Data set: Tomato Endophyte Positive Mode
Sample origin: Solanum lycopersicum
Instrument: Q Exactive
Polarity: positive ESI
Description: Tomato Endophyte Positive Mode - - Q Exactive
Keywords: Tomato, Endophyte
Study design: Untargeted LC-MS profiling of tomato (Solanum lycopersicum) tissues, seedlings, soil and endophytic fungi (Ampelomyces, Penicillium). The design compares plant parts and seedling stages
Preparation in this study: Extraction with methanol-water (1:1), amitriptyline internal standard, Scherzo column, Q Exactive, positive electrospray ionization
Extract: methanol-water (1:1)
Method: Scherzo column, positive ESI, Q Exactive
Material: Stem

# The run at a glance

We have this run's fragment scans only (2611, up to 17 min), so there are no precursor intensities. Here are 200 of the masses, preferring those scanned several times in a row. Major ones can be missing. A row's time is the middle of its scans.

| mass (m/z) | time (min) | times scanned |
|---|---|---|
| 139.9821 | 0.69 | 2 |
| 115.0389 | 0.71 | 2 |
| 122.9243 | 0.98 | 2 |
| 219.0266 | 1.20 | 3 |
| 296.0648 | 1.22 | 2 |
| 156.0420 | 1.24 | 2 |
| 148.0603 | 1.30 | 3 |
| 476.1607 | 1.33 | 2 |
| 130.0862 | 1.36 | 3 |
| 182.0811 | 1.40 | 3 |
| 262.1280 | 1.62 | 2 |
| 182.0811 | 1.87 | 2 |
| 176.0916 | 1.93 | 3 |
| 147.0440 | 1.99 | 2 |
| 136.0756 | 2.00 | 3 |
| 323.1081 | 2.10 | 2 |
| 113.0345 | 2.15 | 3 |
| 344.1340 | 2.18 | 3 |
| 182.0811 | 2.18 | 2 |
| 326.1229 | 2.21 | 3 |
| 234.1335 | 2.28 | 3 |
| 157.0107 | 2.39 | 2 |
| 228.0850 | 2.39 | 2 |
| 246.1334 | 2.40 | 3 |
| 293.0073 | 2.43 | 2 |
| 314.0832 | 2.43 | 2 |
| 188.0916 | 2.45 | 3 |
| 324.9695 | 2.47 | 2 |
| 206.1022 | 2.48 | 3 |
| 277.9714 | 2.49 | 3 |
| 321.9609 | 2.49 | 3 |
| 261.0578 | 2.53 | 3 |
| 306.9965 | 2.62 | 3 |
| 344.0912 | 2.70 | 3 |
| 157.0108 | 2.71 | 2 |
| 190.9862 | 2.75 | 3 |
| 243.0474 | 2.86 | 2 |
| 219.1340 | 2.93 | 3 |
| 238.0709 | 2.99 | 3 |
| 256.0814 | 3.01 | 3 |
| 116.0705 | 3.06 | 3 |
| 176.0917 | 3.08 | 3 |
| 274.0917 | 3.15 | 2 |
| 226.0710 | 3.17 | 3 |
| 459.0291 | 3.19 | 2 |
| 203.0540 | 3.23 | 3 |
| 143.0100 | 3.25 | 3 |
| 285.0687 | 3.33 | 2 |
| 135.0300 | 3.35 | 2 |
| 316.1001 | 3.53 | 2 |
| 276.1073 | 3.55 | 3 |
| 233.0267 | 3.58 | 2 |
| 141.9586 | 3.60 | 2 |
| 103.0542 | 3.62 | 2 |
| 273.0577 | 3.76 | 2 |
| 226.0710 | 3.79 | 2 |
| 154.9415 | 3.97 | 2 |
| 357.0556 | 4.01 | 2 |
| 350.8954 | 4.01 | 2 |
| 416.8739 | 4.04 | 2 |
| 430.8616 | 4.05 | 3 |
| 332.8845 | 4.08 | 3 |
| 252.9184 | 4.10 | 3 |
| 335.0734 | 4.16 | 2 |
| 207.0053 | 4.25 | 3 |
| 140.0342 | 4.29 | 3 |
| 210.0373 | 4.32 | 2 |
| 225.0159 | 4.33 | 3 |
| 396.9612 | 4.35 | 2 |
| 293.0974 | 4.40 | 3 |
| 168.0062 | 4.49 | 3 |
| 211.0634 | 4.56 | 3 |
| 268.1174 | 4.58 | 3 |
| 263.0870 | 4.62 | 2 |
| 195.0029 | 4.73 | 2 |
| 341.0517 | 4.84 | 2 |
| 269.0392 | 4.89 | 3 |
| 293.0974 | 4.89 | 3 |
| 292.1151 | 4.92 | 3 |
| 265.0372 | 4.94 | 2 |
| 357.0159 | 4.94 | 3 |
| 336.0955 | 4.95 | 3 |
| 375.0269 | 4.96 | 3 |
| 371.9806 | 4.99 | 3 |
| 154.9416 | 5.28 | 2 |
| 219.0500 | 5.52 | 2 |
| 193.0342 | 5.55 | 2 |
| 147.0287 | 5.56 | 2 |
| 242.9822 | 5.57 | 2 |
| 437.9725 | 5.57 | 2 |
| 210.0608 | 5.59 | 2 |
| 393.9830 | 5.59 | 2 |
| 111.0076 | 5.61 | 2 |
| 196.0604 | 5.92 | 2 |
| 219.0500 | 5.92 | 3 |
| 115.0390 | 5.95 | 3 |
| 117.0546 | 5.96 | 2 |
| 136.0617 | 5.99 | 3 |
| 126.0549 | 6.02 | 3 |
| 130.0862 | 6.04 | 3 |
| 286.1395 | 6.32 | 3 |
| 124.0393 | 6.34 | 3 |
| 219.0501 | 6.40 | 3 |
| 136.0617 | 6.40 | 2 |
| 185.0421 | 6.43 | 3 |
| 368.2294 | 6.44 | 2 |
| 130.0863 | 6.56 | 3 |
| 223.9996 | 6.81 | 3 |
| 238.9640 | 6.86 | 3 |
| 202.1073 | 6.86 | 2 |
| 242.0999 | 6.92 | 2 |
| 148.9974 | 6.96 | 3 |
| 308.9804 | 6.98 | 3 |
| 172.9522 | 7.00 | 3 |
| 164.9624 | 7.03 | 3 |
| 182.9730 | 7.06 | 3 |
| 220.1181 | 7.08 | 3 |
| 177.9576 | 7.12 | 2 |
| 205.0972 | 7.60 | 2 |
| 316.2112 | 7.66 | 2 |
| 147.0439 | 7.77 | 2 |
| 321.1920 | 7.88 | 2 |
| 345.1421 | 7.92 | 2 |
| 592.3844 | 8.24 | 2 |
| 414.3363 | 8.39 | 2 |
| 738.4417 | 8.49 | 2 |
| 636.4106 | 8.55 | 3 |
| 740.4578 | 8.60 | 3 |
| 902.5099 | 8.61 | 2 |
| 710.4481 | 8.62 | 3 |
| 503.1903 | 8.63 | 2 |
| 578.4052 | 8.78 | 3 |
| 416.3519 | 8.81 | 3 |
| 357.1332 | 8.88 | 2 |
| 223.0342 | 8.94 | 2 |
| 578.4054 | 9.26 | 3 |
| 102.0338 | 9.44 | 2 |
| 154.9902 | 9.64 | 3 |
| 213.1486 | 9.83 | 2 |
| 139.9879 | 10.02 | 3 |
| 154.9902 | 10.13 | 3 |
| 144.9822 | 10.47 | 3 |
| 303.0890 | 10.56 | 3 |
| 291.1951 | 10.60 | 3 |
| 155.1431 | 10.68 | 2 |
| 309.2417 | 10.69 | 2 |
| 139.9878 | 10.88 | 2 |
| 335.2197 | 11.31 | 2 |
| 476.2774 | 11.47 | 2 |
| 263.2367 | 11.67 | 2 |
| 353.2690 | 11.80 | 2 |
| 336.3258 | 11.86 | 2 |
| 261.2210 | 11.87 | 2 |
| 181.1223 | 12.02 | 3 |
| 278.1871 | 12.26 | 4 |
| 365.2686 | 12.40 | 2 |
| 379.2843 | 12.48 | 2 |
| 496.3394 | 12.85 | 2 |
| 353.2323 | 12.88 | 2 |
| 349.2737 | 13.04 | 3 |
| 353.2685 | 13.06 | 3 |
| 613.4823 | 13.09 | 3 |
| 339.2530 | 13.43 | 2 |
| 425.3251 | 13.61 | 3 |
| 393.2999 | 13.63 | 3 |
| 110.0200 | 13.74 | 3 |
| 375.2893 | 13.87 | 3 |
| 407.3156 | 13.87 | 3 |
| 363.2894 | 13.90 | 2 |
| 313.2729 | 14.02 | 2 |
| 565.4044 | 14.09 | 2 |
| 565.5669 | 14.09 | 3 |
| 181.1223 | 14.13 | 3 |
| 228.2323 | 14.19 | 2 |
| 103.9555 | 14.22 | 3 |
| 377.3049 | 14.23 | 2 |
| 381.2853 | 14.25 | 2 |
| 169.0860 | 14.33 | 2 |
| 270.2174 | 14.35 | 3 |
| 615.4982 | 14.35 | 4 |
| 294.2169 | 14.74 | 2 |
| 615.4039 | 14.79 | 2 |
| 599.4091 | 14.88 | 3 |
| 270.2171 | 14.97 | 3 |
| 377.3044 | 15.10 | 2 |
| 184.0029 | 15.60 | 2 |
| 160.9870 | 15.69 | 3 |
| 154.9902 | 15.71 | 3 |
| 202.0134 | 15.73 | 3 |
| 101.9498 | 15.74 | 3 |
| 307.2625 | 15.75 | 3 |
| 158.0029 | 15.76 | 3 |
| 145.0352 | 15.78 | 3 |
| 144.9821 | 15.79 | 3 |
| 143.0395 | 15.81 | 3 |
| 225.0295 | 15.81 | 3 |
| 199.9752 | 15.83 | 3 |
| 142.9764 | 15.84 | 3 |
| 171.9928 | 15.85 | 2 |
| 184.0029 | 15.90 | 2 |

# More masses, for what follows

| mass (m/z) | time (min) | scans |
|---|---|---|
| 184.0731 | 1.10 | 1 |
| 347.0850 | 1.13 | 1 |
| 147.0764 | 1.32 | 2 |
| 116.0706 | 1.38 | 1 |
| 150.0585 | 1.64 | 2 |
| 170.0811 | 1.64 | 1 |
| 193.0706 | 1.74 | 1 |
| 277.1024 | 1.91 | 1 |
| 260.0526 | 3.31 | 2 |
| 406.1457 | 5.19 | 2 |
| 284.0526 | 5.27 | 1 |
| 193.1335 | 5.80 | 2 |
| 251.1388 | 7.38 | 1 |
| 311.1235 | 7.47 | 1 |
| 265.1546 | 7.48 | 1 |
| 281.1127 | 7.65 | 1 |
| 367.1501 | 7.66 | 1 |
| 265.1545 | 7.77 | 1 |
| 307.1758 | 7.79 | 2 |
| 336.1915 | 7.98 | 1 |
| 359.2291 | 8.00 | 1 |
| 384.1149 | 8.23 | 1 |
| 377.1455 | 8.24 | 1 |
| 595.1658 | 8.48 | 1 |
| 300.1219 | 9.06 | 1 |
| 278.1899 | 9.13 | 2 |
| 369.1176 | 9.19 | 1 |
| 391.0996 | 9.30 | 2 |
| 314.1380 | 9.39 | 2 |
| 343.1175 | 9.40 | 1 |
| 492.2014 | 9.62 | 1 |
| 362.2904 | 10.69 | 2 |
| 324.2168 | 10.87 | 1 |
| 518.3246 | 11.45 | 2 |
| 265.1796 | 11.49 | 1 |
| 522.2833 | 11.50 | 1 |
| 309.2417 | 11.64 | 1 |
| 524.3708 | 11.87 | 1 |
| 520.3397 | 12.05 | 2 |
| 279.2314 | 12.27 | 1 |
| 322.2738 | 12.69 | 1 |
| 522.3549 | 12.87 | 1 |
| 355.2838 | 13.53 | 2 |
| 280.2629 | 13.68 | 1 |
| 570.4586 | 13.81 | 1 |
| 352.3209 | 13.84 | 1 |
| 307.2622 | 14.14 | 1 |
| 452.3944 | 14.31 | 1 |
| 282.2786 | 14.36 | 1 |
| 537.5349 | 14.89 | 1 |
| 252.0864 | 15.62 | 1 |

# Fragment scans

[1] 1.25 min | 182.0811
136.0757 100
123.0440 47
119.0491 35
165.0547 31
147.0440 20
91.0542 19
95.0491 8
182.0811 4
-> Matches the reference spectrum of Tyrosine. Formula C9H11NO3, ion [M+H]+, structure NC(Cc1ccc(O)cc1)C(=O)O.
Peaks:
91.0542 = C7H7+ (C2H5NO3 lost)
95.0491 = C6H7O+ (C3H5NO2 lost)
119.0491 = C8H7O+ (CH5NO2 lost)
123.0440 = C7H7O2+ (C2H5NO lost)
136.0757 = C8H10NO+ (CH2O2 lost)
147.0440 = C9H7O2+ (H2O + NH3 lost)
165.0547 = C9H9O3+ (NH3 lost)
182.0811 = C9H12NO3+ (precursor)

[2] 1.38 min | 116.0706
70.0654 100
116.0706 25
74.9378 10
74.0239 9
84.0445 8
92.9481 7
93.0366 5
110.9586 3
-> [M+H]+ of C5H9NO2; probably Proline, O=C(O)C1CCCN1 or a near isomer. Confidence 0.86. Likely class: Carboxylic acids and derivatives.
Ranked candidates for C5H9NO2 [M+H]+:
Proline, O=C(O)C1CCCN1 48%
none of these 52%
Peaks:
70.0654 = C4H8N+ (CH2O2 lost)
74.0239 = C2H4NO2+ (C3H6 lost)
84.0445 = C4H6NO+ (CH4O lost)
116.0706 = C5H10NO2+ (precursor)

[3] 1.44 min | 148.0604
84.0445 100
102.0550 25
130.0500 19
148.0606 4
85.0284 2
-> C5H9NO4, seen as [M+H]+. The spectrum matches glutamic acid, NC(CCC(=O)O)C(=O)O (MSI level 2).
Peaks:
84.0445 = C4H6NO+ (CH2O2 + H2O lost)
85.0284 = C4H5O2+ (CH5NO2 lost)
102.0550 = C4H8NO2+ (CH2O2 lost)
130.0500 = C5H8NO3+ (H2O lost)
148.0606 = C5H10NO4+ (precursor)

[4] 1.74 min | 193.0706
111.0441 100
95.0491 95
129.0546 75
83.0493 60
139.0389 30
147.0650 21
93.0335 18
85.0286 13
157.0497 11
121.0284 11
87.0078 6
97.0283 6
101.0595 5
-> Level 2: Quinic acid | C7H12O6 | [M+H]+ | O=C(O)C1(O)CC(O)C(O)C(O)C1.
Peaks:
83.0493 = C5H7O+
85.0286 = C4H5O2+
87.0078 = C3H3O3+
93.0335 = C6H5O+
95.0491 = C6H7O+
97.0283 = C5H5O2+
101.0595 = C5H9O2+ (C2H4O4 lost)
111.0441 = C6H7O2+
121.0284 = C7H5O2+
129.0546 = C6H9O3+ (CH2O2 + H2O lost)
139.0389 = C7H7O3+ (3 H2O lost)
147.0650 = C6H11O4+ (CH2O2 lost)
157.0497 = C7H9O4+ (2 H2O lost)

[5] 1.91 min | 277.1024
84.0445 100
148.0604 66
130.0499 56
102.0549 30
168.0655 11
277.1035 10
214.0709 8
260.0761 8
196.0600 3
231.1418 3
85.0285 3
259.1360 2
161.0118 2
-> C10H16N2O7, seen as [M+H]+. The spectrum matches .gamma.-Glutamyl-L-glutamic Acid, NC(CCC(=O)NC(CCC(=O)O)C(=O)O)C(=O)O (MSI level 2).
Peaks:
84.0445 = C4H6NO+
85.0285 = C4H5O2+
102.0549 = C4H8NO2+
130.0499 = C5H8NO3+
148.0604 = C5H10NO4+
168.0655 = C8H10NO3+
196.0600 = C9H10NO4+
214.0709 = C9H12NO5+ (CH5NO2 lost)
260.0761 = C10H14NO7+ (NH3 lost)
277.1035 = C10H17N2O7+ (precursor)

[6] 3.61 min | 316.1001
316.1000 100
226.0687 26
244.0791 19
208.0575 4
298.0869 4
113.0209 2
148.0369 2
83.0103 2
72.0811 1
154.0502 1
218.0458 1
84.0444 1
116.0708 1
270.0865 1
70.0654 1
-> N-Acetylmuramic Acid, C11H19NO8, [M+Na]+, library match (level 2). SMILES C(=O)(O)C(C)OC1C(O)C(CO)OC(O)C1NC(C)=O.
Peaks:
83.0103 = C2H4NaO2+
84.0444 = C4H6NO+
113.0209 = C3H6NaO3+
148.0369 = C6H7NNaO2+
208.0575 = C8H11NNaO4+
226.0687 = C8H13NNaO5+ (C3H6O3 lost)
244.0791 = C8H15NNaO6+ (C3H4O2 lost)
316.1000 = C11H19NNaO8+ (precursor)

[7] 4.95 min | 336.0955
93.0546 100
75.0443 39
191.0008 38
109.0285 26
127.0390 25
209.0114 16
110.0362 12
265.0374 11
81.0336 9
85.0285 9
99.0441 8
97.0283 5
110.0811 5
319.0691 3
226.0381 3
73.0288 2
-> [M+NH4]+ of C9H18O10S; a weak lead is O=S(=O)(O)CC1OC(OCC(O)CO)C(O)C(O)C1O or something close to it. Confidence 0.68.
Peaks:
75.0443 = C3H7O2+
81.0336 = C5H5O+
85.0285 = C4H5O2+
93.0546 = C3H9O3+
97.0283 = C5H5O2+
99.0441 = C5H7O2+
109.0285 = C6H5O2+
110.0362 = C6H6O2+•
127.0390 = C6H7O3+
191.0008 = C6H7O5S+
209.0114 = C6H9O6S+
265.0374 = C9H13O7S+

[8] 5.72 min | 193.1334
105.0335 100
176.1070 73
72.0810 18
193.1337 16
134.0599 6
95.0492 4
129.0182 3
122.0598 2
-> [M+H]+ of C11H16N2O; best candidate, uncertain: Aminobutyl benzamide, NCCCCNC(=O)c1ccccc1. Confidence 0.68.
Ranked candidates for C11H16N2O [M+H]+:
Aminobutyl benzamide, NCCCCNC(=O)c1ccccc1 68%
none of these 32%
Peaks:
72.0810 = C4H10N+
105.0335 = C7H5O+ (C4H12N2 lost)
134.0599 = C8H8NO+ (C3H9N lost)
176.1070 = C11H14NO+ (NH3 lost)
193.1337 = C11H17N2O+ (precursor)

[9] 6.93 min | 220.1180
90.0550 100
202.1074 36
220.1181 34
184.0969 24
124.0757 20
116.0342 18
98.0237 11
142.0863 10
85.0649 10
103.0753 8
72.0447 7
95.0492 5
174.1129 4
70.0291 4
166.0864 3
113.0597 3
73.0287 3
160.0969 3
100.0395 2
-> pantothenic acid, C9H17NO5, [M+H]+, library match (level 2). SMILES CC(C)(CO)C(O)C(=O)NCCC(=O)O.
Peaks:
70.0291 = C3H4NO+
72.0447 = C3H6NO+
73.0287 = C3H5O2+
85.0649 = C5H9O+
90.0550 = C3H8NO2+
95.0492 = C6H7O+
98.0237 = C4H4NO2+
100.0395 = C4H6NO2+
103.0753 = C5H11O2+
113.0597 = C6H9O2+
116.0342 = C4H6NO3+
124.0757 = C7H10NO+
142.0863 = C7H12NO2+ (C2H6O3 lost)
160.0969 = C7H14NO3+ (C2H4O2 lost)
166.0864 = C9H12NO2+ (3 H2O lost)
174.1129 = C8H16NO3+ (CH2O2 lost)
184.0969 = C9H14NO3+ (2 H2O lost)
202.1074 = C9H16NO4+ (H2O lost)
220.1181 = C9H18NO5+ (precursor)

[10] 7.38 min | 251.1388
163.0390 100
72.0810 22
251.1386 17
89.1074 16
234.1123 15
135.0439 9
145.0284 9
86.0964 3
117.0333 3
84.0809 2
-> Caffeoyl putrescin, C13H18N2O3, [M+H]+, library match (level 2). SMILES Oc1ccc(C=CC(=O)NCCCCN)cc1O.
Peaks:
72.0810 = C4H10N+
89.1074 = C4H13N2+
117.0333 = C8H5O+
135.0439 = C8H7O2+
163.0390 = C9H7O3+ caffeoyl acylium
234.1123 = C13H16NO3+ (NH3 lost)
251.1386 = C13H19N2O3+ (precursor)

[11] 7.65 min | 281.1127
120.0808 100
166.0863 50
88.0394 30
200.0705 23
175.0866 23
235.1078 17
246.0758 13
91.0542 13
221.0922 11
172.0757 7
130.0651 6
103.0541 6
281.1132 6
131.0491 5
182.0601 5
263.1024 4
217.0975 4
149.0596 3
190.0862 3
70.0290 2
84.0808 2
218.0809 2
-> [M+H]+, C13H16N2O5, NC(CC(=O)O)C(=O)NC(Cc1ccccc1)C(=O)O, Asp-Phe [level 2].
Peaks:
70.0290 = C3H4NO+
88.0394 = C3H6NO2+
91.0542 = C7H7+ benzyl/tropylium
103.0541 = C8H7+
120.0808 = C8H10N+ phenylalanine immonium
130.0651 = C9H8N+
131.0491 = C9H7O+
149.0596 = C9H9O2+
166.0863 = C9H12NO2+
172.0757 = C11H10NO+
175.0866 = C10H11N2O+
182.0601 = C12H8NO+
190.0862 = C11H12NO2+ (C2H5NO3 lost)
200.0705 = C12H10NO2+
217.0975 = C12H13N2O2+ (CH2O2 + H2O lost)
218.0809 = C12H12NO3+ (CH5NO2 lost)
221.0922 = C11H13N2O3+ (C2H4O2 lost)
235.1078 = C12H15N2O3+ (CH2O2 lost)
246.0758 = C13H12NO4+ (H2O + NH3 lost)
263.1024 = C13H15N2O4+ (H2O lost)
281.1132 = C13H17N2O5+ (precursor)

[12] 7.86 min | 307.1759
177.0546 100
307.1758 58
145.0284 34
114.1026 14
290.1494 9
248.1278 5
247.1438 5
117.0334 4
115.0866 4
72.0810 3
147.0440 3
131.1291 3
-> C15H22N4O3, seen as [M+H]+. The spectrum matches Feruloyl agmatine, COc1cc(C=CC(=O)NCCCCN=C(N)N)ccc1O (MSI level 2).
Peaks:
72.0810 = C4H10N+
114.1026 = C5H12N3+
131.1291 = C5H15N4+
145.0284 = C9H5O2+
177.0546 = C10H9O3+ feruloyl acylium
307.1758 = C15H23N4O3+ (precursor)

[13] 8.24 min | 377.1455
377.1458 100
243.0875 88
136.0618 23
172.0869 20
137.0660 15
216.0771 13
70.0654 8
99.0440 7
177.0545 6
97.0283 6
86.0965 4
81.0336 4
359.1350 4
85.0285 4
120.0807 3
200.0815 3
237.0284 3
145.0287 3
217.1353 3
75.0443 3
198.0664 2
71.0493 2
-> Level 3: C17H20N4O6 | [M+H]+ | Riboflavin or isomer | Cc1cc2nc3c(=O)[nH]c(=O)nc-3n(CC(O)C(O)C(O)CO)c2cc1C.
Peaks:
71.0493 = C4H7O+
75.0443 = C3H7O2+
81.0336 = C5H5O+
99.0440 = C5H7O2+
172.0869 = C10H10N3+
198.0664 = C11H8N3O+
200.0815 = C11H10N3O+
216.0771 = C11H10N3O2+
359.1350 = C17H19N4O5+ (H2O lost)
377.1458 = C17H21N4O6+ (precursor)

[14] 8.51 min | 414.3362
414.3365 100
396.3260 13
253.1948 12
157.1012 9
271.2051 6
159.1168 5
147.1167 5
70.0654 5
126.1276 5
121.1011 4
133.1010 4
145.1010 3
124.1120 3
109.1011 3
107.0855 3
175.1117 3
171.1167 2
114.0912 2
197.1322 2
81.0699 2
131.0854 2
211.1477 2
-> [M+H]+, C27H43NO2, CC1CCC2(NC1)OC1CC3C4CC=C5CC(O)CCC5(C)C4CCC3(C)C1C2C, Solasodine [level 2].
Peaks:
70.0654 = C4H8N+
81.0699 = C6H9+
107.0855 = C8H11+
109.1011 = C8H13+
114.0912 = C6H12NO+
121.1011 = C9H13+
124.1120 = C8H14N+
126.1276 = C8H16N+
131.0854 = C10H11+
133.1010 = C10H13+
145.1010 = C11H13+
147.1167 = C11H15+
157.1012 = C12H13+
159.1168 = C12H15+
171.1167 = C13H15+
175.1117 = C12H15O+
197.1322 = C15H17+
211.1477 = C16H19+
253.1948 = C19H25+
271.2051 = C19H27O+
396.3260 = C27H42NO+ (H2O lost)
414.3365 = C27H44NO2+ (precursor)

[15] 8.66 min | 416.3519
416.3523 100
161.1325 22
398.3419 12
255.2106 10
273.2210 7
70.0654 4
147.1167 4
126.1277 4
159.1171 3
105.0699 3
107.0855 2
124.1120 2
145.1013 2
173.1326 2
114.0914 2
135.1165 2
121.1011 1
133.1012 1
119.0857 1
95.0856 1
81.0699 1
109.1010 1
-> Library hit: Tomatidine; C27H45NO2; [M+H]+; CC1CCC2(NC1)OC1CC3C4CCC5CC(O)CCC5(C)C4CCC3(C)C1C2C.
Peaks:
70.0654 = C4H8N+
81.0699 = C6H9+
95.0856 = C7H11+
105.0699 = C8H9+
107.0855 = C8H11+
109.1010 = C8H13+
114.0914 = C6H12NO+
119.0857 = C9H11+
121.1011 = C9H13+
124.1120 = C8H14N+
126.1277 = C8H16N+
133.1012 = C10H13+
135.1165 = C10H15+
145.1013 = C11H13+
147.1167 = C11H15+
159.1171 = C12H15+
161.1325 = C12H17+
173.1326 = C13H17+
255.2106 = C19H27+
273.2210 = C19H29O+
398.3419 = C27H44NO+ (H2O lost)
416.3523 = C27H46NO2+ (precursor)

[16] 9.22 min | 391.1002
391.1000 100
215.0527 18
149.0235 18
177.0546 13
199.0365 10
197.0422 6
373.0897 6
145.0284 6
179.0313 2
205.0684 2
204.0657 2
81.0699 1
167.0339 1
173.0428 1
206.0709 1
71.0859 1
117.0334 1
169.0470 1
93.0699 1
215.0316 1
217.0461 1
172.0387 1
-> Tentative: 3-O-Feruloylquinic acid (C17H20O9, [M+Na]+), C(=CC(=O)OC1CC(O)(C(=O)O)CC(O)C1O)c1ccc(O)c(OC)c1, or a close isomer.
Peaks:
71.0859 = C5H11+
81.0699 = C6H9+
145.0284 = C9H5O2+
149.0235 = C8H5O3+
177.0546 = C10H9O3+
179.0313 = C7H8NaO4+
197.0422 = C7H10NaO5+
199.0365 = C10H8NaO3+
215.0527 = C7H12NaO6+
217.0461 = C10H10NaO4+
373.0897 = C17H18NaO8+ (H2O lost)
391.1000 = C17H20NaO9+ (precursor)

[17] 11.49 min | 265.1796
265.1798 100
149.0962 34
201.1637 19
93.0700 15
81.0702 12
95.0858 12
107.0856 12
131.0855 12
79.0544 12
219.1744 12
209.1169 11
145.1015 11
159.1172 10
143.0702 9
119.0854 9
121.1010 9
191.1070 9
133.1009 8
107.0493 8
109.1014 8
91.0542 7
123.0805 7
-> A weak lead: FA 16:4;O, C16H24O3, [M+H]+. Confidence 0.54.
Peaks:
79.0544 = C6H7+
81.0702 = C6H9+
91.0542 = C7H7+
93.0700 = C7H9+
95.0858 = C7H11+
107.0493 = C7H7O+
107.0856 = C8H11+
109.1014 = C8H13+
119.0854 = C9H11+
121.1010 = C9H13+
123.0805 = C8H11O+
131.0855 = C10H11+
133.1009 = C10H13+
143.0702 = C7H11O3+
145.1015 = C11H13+
149.0962 = C10H13O+
159.1172 = C12H15+
191.1070 = C12H15O2+ (C4H10O lost)
201.1637 = C15H21+ (CH2O2 + H2O lost)
209.1169 = C12H17O3+ (C4H8 lost)
219.1744 = C15H23O+ (CH2O2 lost)
265.1798 = C16H25O3+ (precursor)

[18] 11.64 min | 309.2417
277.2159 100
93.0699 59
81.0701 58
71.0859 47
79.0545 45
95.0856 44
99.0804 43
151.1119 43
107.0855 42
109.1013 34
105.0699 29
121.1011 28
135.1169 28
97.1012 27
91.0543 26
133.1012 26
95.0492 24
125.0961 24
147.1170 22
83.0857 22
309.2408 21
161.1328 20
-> Likely the lipid FA 18:3;O methyl ester (C19H32O3, [M+H]+). Confidence 0.74.
Peaks:
71.0859 = C5H11+
79.0545 = C6H7+
81.0701 = C6H9+
83.0857 = C6H11+
91.0543 = C7H7+
93.0699 = C7H9+
95.0492 = C6H7O+
95.0856 = C7H11+
97.1012 = C7H13+
99.0804 = C6H11O+
105.0699 = C8H9+
107.0855 = C8H11+
109.1013 = C8H13+
121.1011 = C9H13+
125.0961 = C8H13O+
133.1012 = C10H13+
135.1169 = C10H15+
147.1170 = C11H15+
151.1119 = C10H15O+
161.1328 = C12H17+
277.2159 = C18H29O2+ (CH4O lost)
309.2408 = C19H33O3+ (precursor)

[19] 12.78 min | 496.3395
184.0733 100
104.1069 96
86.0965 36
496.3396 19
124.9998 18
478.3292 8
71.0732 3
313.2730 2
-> [M+H]+ of LPC 16:0, C24H50NO7P (rule-based lipid annotation). The spectrum gives chain length, not branching or attachment site.
Peaks:
86.0965 = C5H12N+
104.1069 = C5H14NO+
124.9998 = C2H6O4P+
184.0733 = C5H15NO4P+
478.3292 = C24H49NO6P+ (H2O lost)
496.3396 = C24H51NO7P+ (precursor)

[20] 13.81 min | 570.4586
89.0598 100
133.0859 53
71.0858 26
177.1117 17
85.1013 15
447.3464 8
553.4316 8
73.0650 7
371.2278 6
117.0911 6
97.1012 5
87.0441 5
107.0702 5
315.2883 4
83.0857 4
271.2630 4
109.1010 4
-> [M+NH4]+ of C29H60O9; a weak lead is CCCCCCCCCCCCCOCCOCCOCCOCCOCCOCCOCCOCCO or something close to it. Confidence 0.52.
Ranked candidates for C29H60O9 [M+NH4]+:
CCCCCCCCCCCCCOCCOCCOCCOCCOCCOCCOCCOCCO 41%
CC(C)CCCCCCCCCCOCCOCCOCCOCCOCCOCCOCCOCCO 10%
none of these 49%
Peaks:
71.0858 = C5H11+
73.0650 = C4H9O+
83.0857 = C6H11+
85.1013 = C6H13+
87.0441 = C4H7O2+
89.0598 = C4H9O2+
97.1012 = C7H13+
107.0702 = C4H11O3+
117.0911 = C6H13O2+
133.0859 = C6H13O3+
177.1117 = C8H17O4+
271.2630 = C17H35O2+
371.2278 = C16H35O9+
553.4316 = C29H61O9+ (NH3 lost)

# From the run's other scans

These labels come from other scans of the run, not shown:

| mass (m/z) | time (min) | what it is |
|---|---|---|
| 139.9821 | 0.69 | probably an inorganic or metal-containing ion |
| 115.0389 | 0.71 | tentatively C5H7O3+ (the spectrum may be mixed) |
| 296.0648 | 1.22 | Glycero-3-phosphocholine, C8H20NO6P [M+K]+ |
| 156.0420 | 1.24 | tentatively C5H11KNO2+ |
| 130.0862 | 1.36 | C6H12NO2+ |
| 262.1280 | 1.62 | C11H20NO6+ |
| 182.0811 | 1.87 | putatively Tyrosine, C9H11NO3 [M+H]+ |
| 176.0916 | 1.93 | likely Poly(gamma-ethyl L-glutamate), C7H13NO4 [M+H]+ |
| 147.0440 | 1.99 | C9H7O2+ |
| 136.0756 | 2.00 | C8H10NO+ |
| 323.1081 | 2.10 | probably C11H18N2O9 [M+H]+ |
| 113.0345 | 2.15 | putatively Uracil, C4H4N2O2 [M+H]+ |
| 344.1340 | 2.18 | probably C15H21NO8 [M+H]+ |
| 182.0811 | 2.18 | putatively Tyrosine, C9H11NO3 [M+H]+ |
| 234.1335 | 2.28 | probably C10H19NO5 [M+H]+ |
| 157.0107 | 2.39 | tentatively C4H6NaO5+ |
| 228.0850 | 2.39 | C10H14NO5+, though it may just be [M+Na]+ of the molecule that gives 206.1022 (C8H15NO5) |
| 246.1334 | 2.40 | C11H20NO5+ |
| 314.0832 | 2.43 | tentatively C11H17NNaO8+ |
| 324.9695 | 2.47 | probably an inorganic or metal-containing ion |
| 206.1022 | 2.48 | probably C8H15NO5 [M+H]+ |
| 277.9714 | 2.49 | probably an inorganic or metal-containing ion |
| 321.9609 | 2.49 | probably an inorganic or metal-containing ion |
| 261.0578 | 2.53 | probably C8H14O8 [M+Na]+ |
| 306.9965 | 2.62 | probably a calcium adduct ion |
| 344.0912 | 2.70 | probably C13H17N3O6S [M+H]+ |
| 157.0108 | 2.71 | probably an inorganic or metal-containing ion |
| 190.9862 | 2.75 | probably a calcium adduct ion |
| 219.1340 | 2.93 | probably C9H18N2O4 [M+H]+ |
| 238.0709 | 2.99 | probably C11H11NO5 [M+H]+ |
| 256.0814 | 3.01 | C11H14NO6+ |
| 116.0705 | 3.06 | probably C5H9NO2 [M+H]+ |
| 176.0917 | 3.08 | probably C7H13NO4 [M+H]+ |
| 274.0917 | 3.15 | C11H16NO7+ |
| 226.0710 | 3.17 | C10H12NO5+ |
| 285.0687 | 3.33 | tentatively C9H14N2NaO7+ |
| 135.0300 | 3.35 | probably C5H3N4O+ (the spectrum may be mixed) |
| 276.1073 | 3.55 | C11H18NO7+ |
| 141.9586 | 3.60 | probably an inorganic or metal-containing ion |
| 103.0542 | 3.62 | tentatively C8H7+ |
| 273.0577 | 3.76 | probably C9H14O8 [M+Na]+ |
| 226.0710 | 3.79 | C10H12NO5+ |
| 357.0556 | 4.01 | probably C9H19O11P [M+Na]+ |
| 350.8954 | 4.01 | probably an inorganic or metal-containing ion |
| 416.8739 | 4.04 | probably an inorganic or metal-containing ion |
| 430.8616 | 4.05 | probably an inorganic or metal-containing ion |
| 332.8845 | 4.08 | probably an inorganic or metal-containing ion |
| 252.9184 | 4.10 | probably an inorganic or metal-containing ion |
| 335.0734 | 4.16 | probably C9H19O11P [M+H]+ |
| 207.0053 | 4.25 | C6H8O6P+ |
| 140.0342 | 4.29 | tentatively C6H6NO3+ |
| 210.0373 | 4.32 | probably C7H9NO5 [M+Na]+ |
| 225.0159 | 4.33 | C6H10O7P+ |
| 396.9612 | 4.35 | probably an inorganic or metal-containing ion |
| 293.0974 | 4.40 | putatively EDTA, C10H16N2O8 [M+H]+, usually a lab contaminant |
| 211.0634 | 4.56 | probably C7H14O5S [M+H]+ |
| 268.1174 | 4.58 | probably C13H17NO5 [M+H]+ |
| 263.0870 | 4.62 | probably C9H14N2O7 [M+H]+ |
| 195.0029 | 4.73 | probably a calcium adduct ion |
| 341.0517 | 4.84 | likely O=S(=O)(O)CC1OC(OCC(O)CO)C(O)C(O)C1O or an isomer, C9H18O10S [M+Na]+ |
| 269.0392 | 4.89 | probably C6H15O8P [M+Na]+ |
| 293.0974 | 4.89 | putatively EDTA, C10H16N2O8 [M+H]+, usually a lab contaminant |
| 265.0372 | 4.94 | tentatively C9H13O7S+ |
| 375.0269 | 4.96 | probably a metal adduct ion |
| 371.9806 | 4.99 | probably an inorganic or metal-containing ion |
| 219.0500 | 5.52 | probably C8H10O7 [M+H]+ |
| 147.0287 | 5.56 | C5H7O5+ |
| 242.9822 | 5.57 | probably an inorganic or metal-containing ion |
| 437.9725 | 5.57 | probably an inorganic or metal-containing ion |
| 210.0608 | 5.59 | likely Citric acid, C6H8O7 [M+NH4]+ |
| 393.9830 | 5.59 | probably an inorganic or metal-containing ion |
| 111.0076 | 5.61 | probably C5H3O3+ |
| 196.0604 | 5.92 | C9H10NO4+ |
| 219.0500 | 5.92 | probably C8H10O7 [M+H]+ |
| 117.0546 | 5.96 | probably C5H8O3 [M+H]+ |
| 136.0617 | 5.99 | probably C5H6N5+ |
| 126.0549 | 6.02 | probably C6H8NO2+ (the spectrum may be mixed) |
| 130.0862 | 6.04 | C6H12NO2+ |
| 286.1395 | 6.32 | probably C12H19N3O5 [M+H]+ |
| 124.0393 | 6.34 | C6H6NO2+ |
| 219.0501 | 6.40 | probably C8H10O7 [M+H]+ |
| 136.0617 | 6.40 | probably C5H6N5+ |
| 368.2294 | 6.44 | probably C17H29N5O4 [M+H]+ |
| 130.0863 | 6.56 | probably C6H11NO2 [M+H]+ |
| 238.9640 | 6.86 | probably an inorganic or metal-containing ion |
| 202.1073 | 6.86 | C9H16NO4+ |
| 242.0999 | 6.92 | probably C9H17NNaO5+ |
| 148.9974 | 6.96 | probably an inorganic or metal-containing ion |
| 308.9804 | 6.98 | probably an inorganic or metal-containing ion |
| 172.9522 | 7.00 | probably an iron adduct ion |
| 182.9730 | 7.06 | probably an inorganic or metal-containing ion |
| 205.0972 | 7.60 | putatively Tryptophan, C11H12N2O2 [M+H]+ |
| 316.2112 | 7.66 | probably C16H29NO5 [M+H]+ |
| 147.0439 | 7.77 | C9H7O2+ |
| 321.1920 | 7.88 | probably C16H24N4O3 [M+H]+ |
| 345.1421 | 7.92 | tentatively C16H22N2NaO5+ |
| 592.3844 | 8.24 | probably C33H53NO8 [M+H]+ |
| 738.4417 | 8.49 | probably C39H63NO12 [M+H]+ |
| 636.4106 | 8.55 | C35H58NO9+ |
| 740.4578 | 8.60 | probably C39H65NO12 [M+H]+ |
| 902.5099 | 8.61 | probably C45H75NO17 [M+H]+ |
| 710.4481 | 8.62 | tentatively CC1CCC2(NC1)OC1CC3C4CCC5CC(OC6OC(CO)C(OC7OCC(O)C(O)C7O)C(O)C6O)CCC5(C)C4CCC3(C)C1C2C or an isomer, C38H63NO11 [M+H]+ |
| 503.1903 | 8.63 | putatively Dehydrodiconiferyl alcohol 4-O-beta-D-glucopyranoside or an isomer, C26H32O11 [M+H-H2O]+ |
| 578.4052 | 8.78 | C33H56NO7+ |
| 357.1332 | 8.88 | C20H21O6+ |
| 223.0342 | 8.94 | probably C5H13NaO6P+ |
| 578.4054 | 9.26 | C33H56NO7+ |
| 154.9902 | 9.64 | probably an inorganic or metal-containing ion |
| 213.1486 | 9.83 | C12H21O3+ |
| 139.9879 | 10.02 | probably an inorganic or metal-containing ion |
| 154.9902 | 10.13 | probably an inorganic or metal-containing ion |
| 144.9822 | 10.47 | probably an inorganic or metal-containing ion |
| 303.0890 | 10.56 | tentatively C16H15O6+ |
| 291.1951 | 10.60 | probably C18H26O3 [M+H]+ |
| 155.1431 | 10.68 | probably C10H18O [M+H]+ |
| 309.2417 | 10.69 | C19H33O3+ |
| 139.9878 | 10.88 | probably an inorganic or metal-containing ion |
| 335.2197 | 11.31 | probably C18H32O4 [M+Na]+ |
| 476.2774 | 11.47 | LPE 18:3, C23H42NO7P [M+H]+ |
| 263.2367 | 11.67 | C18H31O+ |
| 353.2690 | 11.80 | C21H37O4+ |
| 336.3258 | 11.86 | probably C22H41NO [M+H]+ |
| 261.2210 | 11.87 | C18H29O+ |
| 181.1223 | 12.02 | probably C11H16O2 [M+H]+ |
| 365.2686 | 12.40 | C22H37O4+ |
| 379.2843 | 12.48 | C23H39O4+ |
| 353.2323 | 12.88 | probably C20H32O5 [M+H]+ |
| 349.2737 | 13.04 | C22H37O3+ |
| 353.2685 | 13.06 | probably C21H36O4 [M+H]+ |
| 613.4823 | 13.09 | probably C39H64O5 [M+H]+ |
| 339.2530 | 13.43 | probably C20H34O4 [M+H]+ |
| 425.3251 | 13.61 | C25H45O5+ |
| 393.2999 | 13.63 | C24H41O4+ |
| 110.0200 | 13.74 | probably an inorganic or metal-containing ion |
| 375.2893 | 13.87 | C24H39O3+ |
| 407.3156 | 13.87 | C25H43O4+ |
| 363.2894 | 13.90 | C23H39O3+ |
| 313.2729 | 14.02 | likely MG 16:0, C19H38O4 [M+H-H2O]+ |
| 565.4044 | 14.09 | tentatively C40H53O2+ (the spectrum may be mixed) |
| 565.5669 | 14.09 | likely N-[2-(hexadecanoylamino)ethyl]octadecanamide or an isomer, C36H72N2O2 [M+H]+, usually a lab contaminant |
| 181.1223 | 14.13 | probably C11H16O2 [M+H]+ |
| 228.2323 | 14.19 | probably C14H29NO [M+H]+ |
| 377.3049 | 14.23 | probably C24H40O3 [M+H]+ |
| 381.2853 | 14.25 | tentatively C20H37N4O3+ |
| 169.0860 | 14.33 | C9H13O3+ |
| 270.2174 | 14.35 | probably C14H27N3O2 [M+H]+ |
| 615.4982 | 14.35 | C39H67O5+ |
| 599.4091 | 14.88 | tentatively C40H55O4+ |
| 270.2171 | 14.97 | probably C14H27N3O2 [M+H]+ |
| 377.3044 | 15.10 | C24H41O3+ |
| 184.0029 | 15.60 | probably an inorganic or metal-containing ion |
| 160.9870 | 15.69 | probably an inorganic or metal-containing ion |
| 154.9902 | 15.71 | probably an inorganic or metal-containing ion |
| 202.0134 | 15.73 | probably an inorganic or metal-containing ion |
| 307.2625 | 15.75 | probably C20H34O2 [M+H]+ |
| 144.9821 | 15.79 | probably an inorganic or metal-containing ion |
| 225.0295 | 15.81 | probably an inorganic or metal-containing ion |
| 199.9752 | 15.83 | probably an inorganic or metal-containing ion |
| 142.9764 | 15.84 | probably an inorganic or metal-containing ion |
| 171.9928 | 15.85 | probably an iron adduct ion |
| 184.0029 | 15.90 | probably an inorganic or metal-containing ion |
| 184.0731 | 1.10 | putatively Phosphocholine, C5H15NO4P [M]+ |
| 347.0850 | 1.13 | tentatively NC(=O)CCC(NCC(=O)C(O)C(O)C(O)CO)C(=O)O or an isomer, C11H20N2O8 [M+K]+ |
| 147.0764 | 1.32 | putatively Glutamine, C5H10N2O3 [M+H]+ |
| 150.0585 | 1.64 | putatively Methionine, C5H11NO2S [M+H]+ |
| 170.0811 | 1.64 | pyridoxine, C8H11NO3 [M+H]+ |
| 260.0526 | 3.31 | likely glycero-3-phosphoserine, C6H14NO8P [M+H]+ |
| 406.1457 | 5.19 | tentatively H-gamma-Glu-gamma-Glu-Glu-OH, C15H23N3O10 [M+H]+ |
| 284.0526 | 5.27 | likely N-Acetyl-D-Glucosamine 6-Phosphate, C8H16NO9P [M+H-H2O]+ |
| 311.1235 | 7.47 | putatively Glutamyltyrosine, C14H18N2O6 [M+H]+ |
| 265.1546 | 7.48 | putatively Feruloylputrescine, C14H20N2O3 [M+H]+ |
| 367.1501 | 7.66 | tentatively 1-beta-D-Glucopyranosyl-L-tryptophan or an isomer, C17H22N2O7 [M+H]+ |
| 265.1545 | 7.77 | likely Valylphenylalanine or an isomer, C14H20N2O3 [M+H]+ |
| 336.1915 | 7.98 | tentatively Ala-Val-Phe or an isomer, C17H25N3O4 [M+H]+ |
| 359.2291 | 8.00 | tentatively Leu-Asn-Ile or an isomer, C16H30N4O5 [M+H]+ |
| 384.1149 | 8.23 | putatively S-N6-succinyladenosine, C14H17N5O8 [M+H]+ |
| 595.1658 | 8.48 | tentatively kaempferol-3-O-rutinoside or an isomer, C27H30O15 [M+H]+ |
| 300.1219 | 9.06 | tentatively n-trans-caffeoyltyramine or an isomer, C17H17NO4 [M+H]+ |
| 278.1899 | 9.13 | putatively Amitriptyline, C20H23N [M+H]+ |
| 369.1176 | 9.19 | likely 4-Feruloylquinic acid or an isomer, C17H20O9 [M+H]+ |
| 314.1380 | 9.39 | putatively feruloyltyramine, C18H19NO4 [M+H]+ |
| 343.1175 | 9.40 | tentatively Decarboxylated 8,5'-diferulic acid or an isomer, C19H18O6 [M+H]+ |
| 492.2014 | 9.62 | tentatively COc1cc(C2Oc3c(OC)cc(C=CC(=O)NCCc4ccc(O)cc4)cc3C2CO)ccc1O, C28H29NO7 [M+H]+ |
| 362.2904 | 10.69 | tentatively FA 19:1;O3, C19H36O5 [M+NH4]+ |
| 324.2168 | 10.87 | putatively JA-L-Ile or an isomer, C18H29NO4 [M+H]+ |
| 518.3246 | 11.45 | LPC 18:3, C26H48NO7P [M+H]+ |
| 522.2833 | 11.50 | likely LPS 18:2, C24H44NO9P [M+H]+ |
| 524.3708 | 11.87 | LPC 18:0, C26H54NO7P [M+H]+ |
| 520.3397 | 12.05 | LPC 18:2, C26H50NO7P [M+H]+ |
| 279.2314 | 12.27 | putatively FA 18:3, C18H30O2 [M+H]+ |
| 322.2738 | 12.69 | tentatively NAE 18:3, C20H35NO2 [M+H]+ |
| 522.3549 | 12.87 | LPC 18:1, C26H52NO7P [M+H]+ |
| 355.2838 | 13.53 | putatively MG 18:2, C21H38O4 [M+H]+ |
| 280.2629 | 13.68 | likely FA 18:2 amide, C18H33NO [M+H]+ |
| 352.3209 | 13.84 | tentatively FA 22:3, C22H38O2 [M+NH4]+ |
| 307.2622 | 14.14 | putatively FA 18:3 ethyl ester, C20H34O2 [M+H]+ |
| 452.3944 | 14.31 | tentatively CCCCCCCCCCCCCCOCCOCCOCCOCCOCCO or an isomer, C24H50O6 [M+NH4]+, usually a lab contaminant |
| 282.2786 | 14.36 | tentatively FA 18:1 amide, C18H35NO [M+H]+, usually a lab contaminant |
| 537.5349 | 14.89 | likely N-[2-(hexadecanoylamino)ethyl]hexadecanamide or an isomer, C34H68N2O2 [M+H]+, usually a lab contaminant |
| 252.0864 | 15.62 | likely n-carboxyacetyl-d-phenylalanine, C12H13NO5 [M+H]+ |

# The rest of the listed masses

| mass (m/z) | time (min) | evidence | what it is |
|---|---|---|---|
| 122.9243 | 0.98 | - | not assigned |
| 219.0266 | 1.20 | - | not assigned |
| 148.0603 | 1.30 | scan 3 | putatively glutamic acid, C5H9NO4 [M+H]+ |
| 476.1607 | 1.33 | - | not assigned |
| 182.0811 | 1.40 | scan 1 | putatively Tyrosine, C9H11NO3 [M+H]+ |
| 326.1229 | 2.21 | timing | probably [M+H-H2O]+ of the molecule that gives 344.1340 (C15H21NO8) |
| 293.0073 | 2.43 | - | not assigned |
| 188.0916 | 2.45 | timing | probably [M+H-H2O]+ of the molecule that gives 206.1022 (C8H15NO5) |
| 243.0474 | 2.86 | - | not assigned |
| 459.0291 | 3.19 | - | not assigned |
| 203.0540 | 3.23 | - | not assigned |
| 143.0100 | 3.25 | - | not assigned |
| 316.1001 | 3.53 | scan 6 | putatively N-Acetylmuramic Acid, C11H19NO8 [M+Na]+ |
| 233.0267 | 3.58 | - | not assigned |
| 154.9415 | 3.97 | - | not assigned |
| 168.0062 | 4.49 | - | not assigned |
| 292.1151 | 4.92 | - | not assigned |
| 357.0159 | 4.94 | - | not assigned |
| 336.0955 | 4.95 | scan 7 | tentatively O=S(=O)(O)CC1OC(OCC(O)CO)C(O)C(O)C1O or an isomer, C9H18O10S [M+NH4]+ |
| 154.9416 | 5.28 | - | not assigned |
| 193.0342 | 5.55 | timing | probably [M+H]+ of the molecule that gives 210.0608 (likely Citric acid) |
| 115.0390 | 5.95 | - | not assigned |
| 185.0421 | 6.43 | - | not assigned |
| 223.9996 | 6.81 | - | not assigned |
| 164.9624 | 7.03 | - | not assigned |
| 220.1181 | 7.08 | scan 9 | putatively pantothenic acid, C9H17NO5 [M+H]+ |
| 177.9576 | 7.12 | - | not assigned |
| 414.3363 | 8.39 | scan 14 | putatively Solasodine, C27H43NO2 [M+H]+ |
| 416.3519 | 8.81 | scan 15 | putatively Tomatidine, C27H45NO2 [M+H]+ |
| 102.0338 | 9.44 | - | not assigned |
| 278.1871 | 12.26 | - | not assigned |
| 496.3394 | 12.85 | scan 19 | LPC 16:0, C24H50NO7P [M+H]+ |
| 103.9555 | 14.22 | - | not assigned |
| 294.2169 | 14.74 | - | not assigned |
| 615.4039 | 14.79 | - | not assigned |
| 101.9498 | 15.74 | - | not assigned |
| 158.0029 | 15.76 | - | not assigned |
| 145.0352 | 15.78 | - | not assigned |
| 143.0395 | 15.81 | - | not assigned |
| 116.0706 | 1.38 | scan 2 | likely Proline or an isomer, C5H9NO2 [M+H]+ |
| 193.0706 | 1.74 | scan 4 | putatively Quinic acid, C7H12O6 [M+H]+ |
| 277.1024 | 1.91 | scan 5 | putatively .gamma.-Glutamyl-L-glutamic Acid, C10H16N2O7 [M+H]+ |
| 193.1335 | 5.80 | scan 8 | tentatively Aminobutyl benzamide, C11H16N2O [M+H]+ |
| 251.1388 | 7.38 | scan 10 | putatively Caffeoyl putrescin, C13H18N2O3 [M+H]+ |
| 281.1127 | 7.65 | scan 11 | putatively Asp-Phe, C13H16N2O5 [M+H]+ |
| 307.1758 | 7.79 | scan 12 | putatively Feruloyl agmatine, C15H22N4O3 [M+H]+ |
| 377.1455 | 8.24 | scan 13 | tentatively Riboflavin or an isomer, C17H20N4O6 [M+H]+ |
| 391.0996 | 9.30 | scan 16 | tentatively 3-O-Feruloylquinic acid or an isomer, C17H20O9 [M+Na]+ |
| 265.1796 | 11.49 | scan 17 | tentatively FA 16:4;O, C16H24O3 [M+H]+ |
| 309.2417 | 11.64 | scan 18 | likely FA 18:3;O methyl ester, C19H32O3 [M+H]+ |
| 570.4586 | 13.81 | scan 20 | tentatively CCCCCCCCCCCCCOCCOCCOCCOCCOCCOCCOCCOCCO or an isomer, C29H60O9 [M+NH4]+, usually a lab contaminant |

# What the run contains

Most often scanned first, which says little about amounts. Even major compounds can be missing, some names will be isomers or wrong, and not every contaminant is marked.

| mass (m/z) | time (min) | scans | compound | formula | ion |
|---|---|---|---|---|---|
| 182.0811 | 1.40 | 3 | putatively Tyrosine | C9H11NO3 | [M+H]+ |
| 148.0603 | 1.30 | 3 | putatively glutamic acid | C5H9NO4 | [M+H]+ |
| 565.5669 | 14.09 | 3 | likely N-[2-(hexadecanoylamino)ethyl]octadecanamide or an isomer, usually a lab contaminant | C36H72N2O2 | [M+H]+ |
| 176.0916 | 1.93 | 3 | likely Poly(gamma-ethyl L-glutamate) | C7H13NO4 | [M+H]+ |
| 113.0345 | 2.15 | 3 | putatively Uracil | C4H4N2O2 | [M+H]+ |
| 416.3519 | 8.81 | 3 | putatively Tomatidine | C27H45NO2 | [M+H]+ |
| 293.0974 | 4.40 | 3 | putatively EDTA, usually a lab contaminant | C10H16N2O8 | [M+H]+ |
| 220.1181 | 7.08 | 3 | putatively pantothenic acid | C9H17NO5 | [M+H]+ |
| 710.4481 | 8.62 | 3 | tentatively CC1CCC2(NC1)OC1CC3C4CCC5CC(OC6OC(CO)C(OC7OCC(O)C(O)C7O)C(O)C6O)CCC5(C)C4CCC3(C)C1C2C or an isomer | C38H63NO11 | [M+H]+ |
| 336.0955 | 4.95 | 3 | tentatively O=S(=O)(O)CC1OC(OCC(O)CO)C(O)C(O)C1O or an isomer | C9H18O10S | [M+NH4]+ |
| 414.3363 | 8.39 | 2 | putatively Solasodine | C27H43NO2 | [M+H]+ |
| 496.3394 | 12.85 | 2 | LPC 16:0 | C24H50NO7P | [M+H]+ |
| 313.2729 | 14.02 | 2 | likely MG 16:0 | C19H38O4 | [M+H-H2O]+ |
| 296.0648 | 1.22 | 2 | Glycero-3-phosphocholine | C8H20NO6P | [M+K]+ |
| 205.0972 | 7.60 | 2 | putatively Tryptophan | C11H12N2O2 | [M+H]+ |
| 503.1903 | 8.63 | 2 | putatively Dehydrodiconiferyl alcohol 4-O-beta-D-glucopyranoside or an isomer | C26H32O11 | [M+H-H2O]+ |
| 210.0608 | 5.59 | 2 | likely Citric acid | C6H8O7 | [M+NH4]+ |
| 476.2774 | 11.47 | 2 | LPE 18:3 | C23H42NO7P | [M+H]+ |
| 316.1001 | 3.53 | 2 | putatively N-Acetylmuramic Acid | C11H19NO8 | [M+Na]+ |
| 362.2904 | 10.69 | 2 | tentatively FA 19:1;O3 | C19H36O5 | [M+NH4]+ |
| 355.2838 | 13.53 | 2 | putatively MG 18:2 | C21H38O4 | [M+H]+ |
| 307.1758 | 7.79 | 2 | putatively Feruloyl agmatine | C15H22N4O3 | [M+H]+ |
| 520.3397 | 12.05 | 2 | LPC 18:2 | C26H50NO7P | [M+H]+ |
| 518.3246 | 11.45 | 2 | LPC 18:3 | C26H48NO7P | [M+H]+ |
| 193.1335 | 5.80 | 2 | tentatively Aminobutyl benzamide | C11H16N2O | [M+H]+ |
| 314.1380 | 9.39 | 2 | putatively feruloyltyramine | C18H19NO4 | [M+H]+ |
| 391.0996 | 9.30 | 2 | tentatively 3-O-Feruloylquinic acid or an isomer | C17H20O9 | [M+Na]+ |
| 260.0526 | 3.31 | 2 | likely glycero-3-phosphoserine | C6H14NO8P | [M+H]+ |
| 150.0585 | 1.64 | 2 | putatively Methionine | C5H11NO2S | [M+H]+ |
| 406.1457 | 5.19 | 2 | tentatively H-gamma-Glu-gamma-Glu-Glu-OH | C15H23N3O10 | [M+H]+ |
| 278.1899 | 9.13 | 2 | putatively Amitriptyline | C20H23N | [M+H]+ |
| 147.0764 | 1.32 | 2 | putatively Glutamine | C5H10N2O3 | [M+H]+ |
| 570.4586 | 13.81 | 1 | tentatively CCCCCCCCCCCCCOCCOCCOCCOCCOCCOCCOCCOCCO or an isomer, usually a lab contaminant | C29H60O9 | [M+NH4]+ |
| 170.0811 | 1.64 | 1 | pyridoxine | C8H11NO3 | [M+H]+ |
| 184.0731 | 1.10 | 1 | putatively Phosphocholine | C5H15NO4P | [M]+ |
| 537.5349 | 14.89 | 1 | likely N-[2-(hexadecanoylamino)ethyl]hexadecanamide or an isomer, usually a lab contaminant | C34H68N2O2 | [M+H]+ |
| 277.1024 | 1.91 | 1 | putatively .gamma.-Glutamyl-L-glutamic Acid | C10H16N2O7 | [M+H]+ |
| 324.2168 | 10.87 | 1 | putatively JA-L-Ile or an isomer | C18H29NO4 | [M+H]+ |
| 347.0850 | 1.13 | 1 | tentatively NC(=O)CCC(NCC(=O)C(O)C(O)C(O)CO)C(=O)O or an isomer | C11H20N2O8 | [M+K]+ |
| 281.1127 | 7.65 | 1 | putatively Asp-Phe | C13H16N2O5 | [M+H]+ |
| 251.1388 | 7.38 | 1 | putatively Caffeoyl putrescin | C13H18N2O3 | [M+H]+ |
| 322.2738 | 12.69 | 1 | tentatively NAE 18:3 | C20H35NO2 | [M+H]+ |
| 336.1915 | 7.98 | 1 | tentatively Ala-Val-Phe or an isomer | C17H25N3O4 | [M+H]+ |
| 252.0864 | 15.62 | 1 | likely n-carboxyacetyl-d-phenylalanine | C12H13NO5 | [M+H]+ |
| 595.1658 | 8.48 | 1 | tentatively kaempferol-3-O-rutinoside or an isomer | C27H30O15 | [M+H]+ |
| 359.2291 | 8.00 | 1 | tentatively Leu-Asn-Ile or an isomer | C16H30N4O5 | [M+H]+ |
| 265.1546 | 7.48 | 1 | putatively Feruloylputrescine | C14H20N2O3 | [M+H]+ |
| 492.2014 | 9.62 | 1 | tentatively COc1cc(C2Oc3c(OC)cc(C=CC(=O)NCCc4ccc(O)cc4)cc3C2CO)ccc1O | C28H29NO7 | [M+H]+ |
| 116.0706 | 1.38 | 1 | likely Proline or an isomer | C5H9NO2 | [M+H]+ |
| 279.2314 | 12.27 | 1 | putatively FA 18:3 | C18H30O2 | [M+H]+ |
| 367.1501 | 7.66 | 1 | tentatively 1-beta-D-Glucopyranosyl-L-tryptophan or an isomer | C17H22N2O7 | [M+H]+ |
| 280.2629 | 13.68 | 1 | likely FA 18:2 amide | C18H33NO | [M+H]+ |
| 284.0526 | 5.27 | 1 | likely N-Acetyl-D-Glucosamine 6-Phosphate | C8H16NO9P | [M+H-H2O]+ |
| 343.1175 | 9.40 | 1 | tentatively Decarboxylated 8,5'-diferulic acid or an isomer | C19H18O6 | [M+H]+ |
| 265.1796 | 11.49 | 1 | tentatively FA 16:4;O | C16H24O3 | [M+H]+ |
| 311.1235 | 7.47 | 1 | putatively Glutamyltyrosine | C14H18N2O6 | [M+H]+ |
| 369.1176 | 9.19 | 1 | likely 4-Feruloylquinic acid or an isomer | C17H20O9 | [M+H]+ |
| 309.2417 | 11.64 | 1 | likely FA 18:3;O methyl ester | C19H32O3 | [M+H]+ |
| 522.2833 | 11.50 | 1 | likely LPS 18:2 | C24H44NO9P | [M+H]+ |
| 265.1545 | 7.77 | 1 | likely Valylphenylalanine or an isomer | C14H20N2O3 | [M+H]+ |
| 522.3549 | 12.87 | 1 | LPC 18:1 | C26H52NO7P | [M+H]+ |
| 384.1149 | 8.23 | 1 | putatively S-N6-succinyladenosine | C14H17N5O8 | [M+H]+ |
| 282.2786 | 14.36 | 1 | tentatively FA 18:1 amide, usually a lab contaminant | C18H35NO | [M+H]+ |
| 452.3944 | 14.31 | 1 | tentatively CCCCCCCCCCCCCCOCCOCCOCCOCCOCCO or an isomer, usually a lab contaminant | C24H50O6 | [M+NH4]+ |
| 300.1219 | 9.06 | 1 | tentatively n-trans-caffeoyltyramine or an isomer | C17H17NO4 | [M+H]+ |
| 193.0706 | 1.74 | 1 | putatively Quinic acid | C7H12O6 | [M+H]+ |
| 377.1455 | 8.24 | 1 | tentatively Riboflavin or an isomer | C17H20N4O6 | [M+H]+ |
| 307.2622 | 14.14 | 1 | putatively FA 18:3 ethyl ester | C20H34O2 | [M+H]+ |
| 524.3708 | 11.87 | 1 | LPC 18:0 | C26H54NO7P | [M+H]+ |
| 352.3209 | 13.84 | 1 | tentatively FA 22:3 | C22H38O2 | [M+NH4]+ |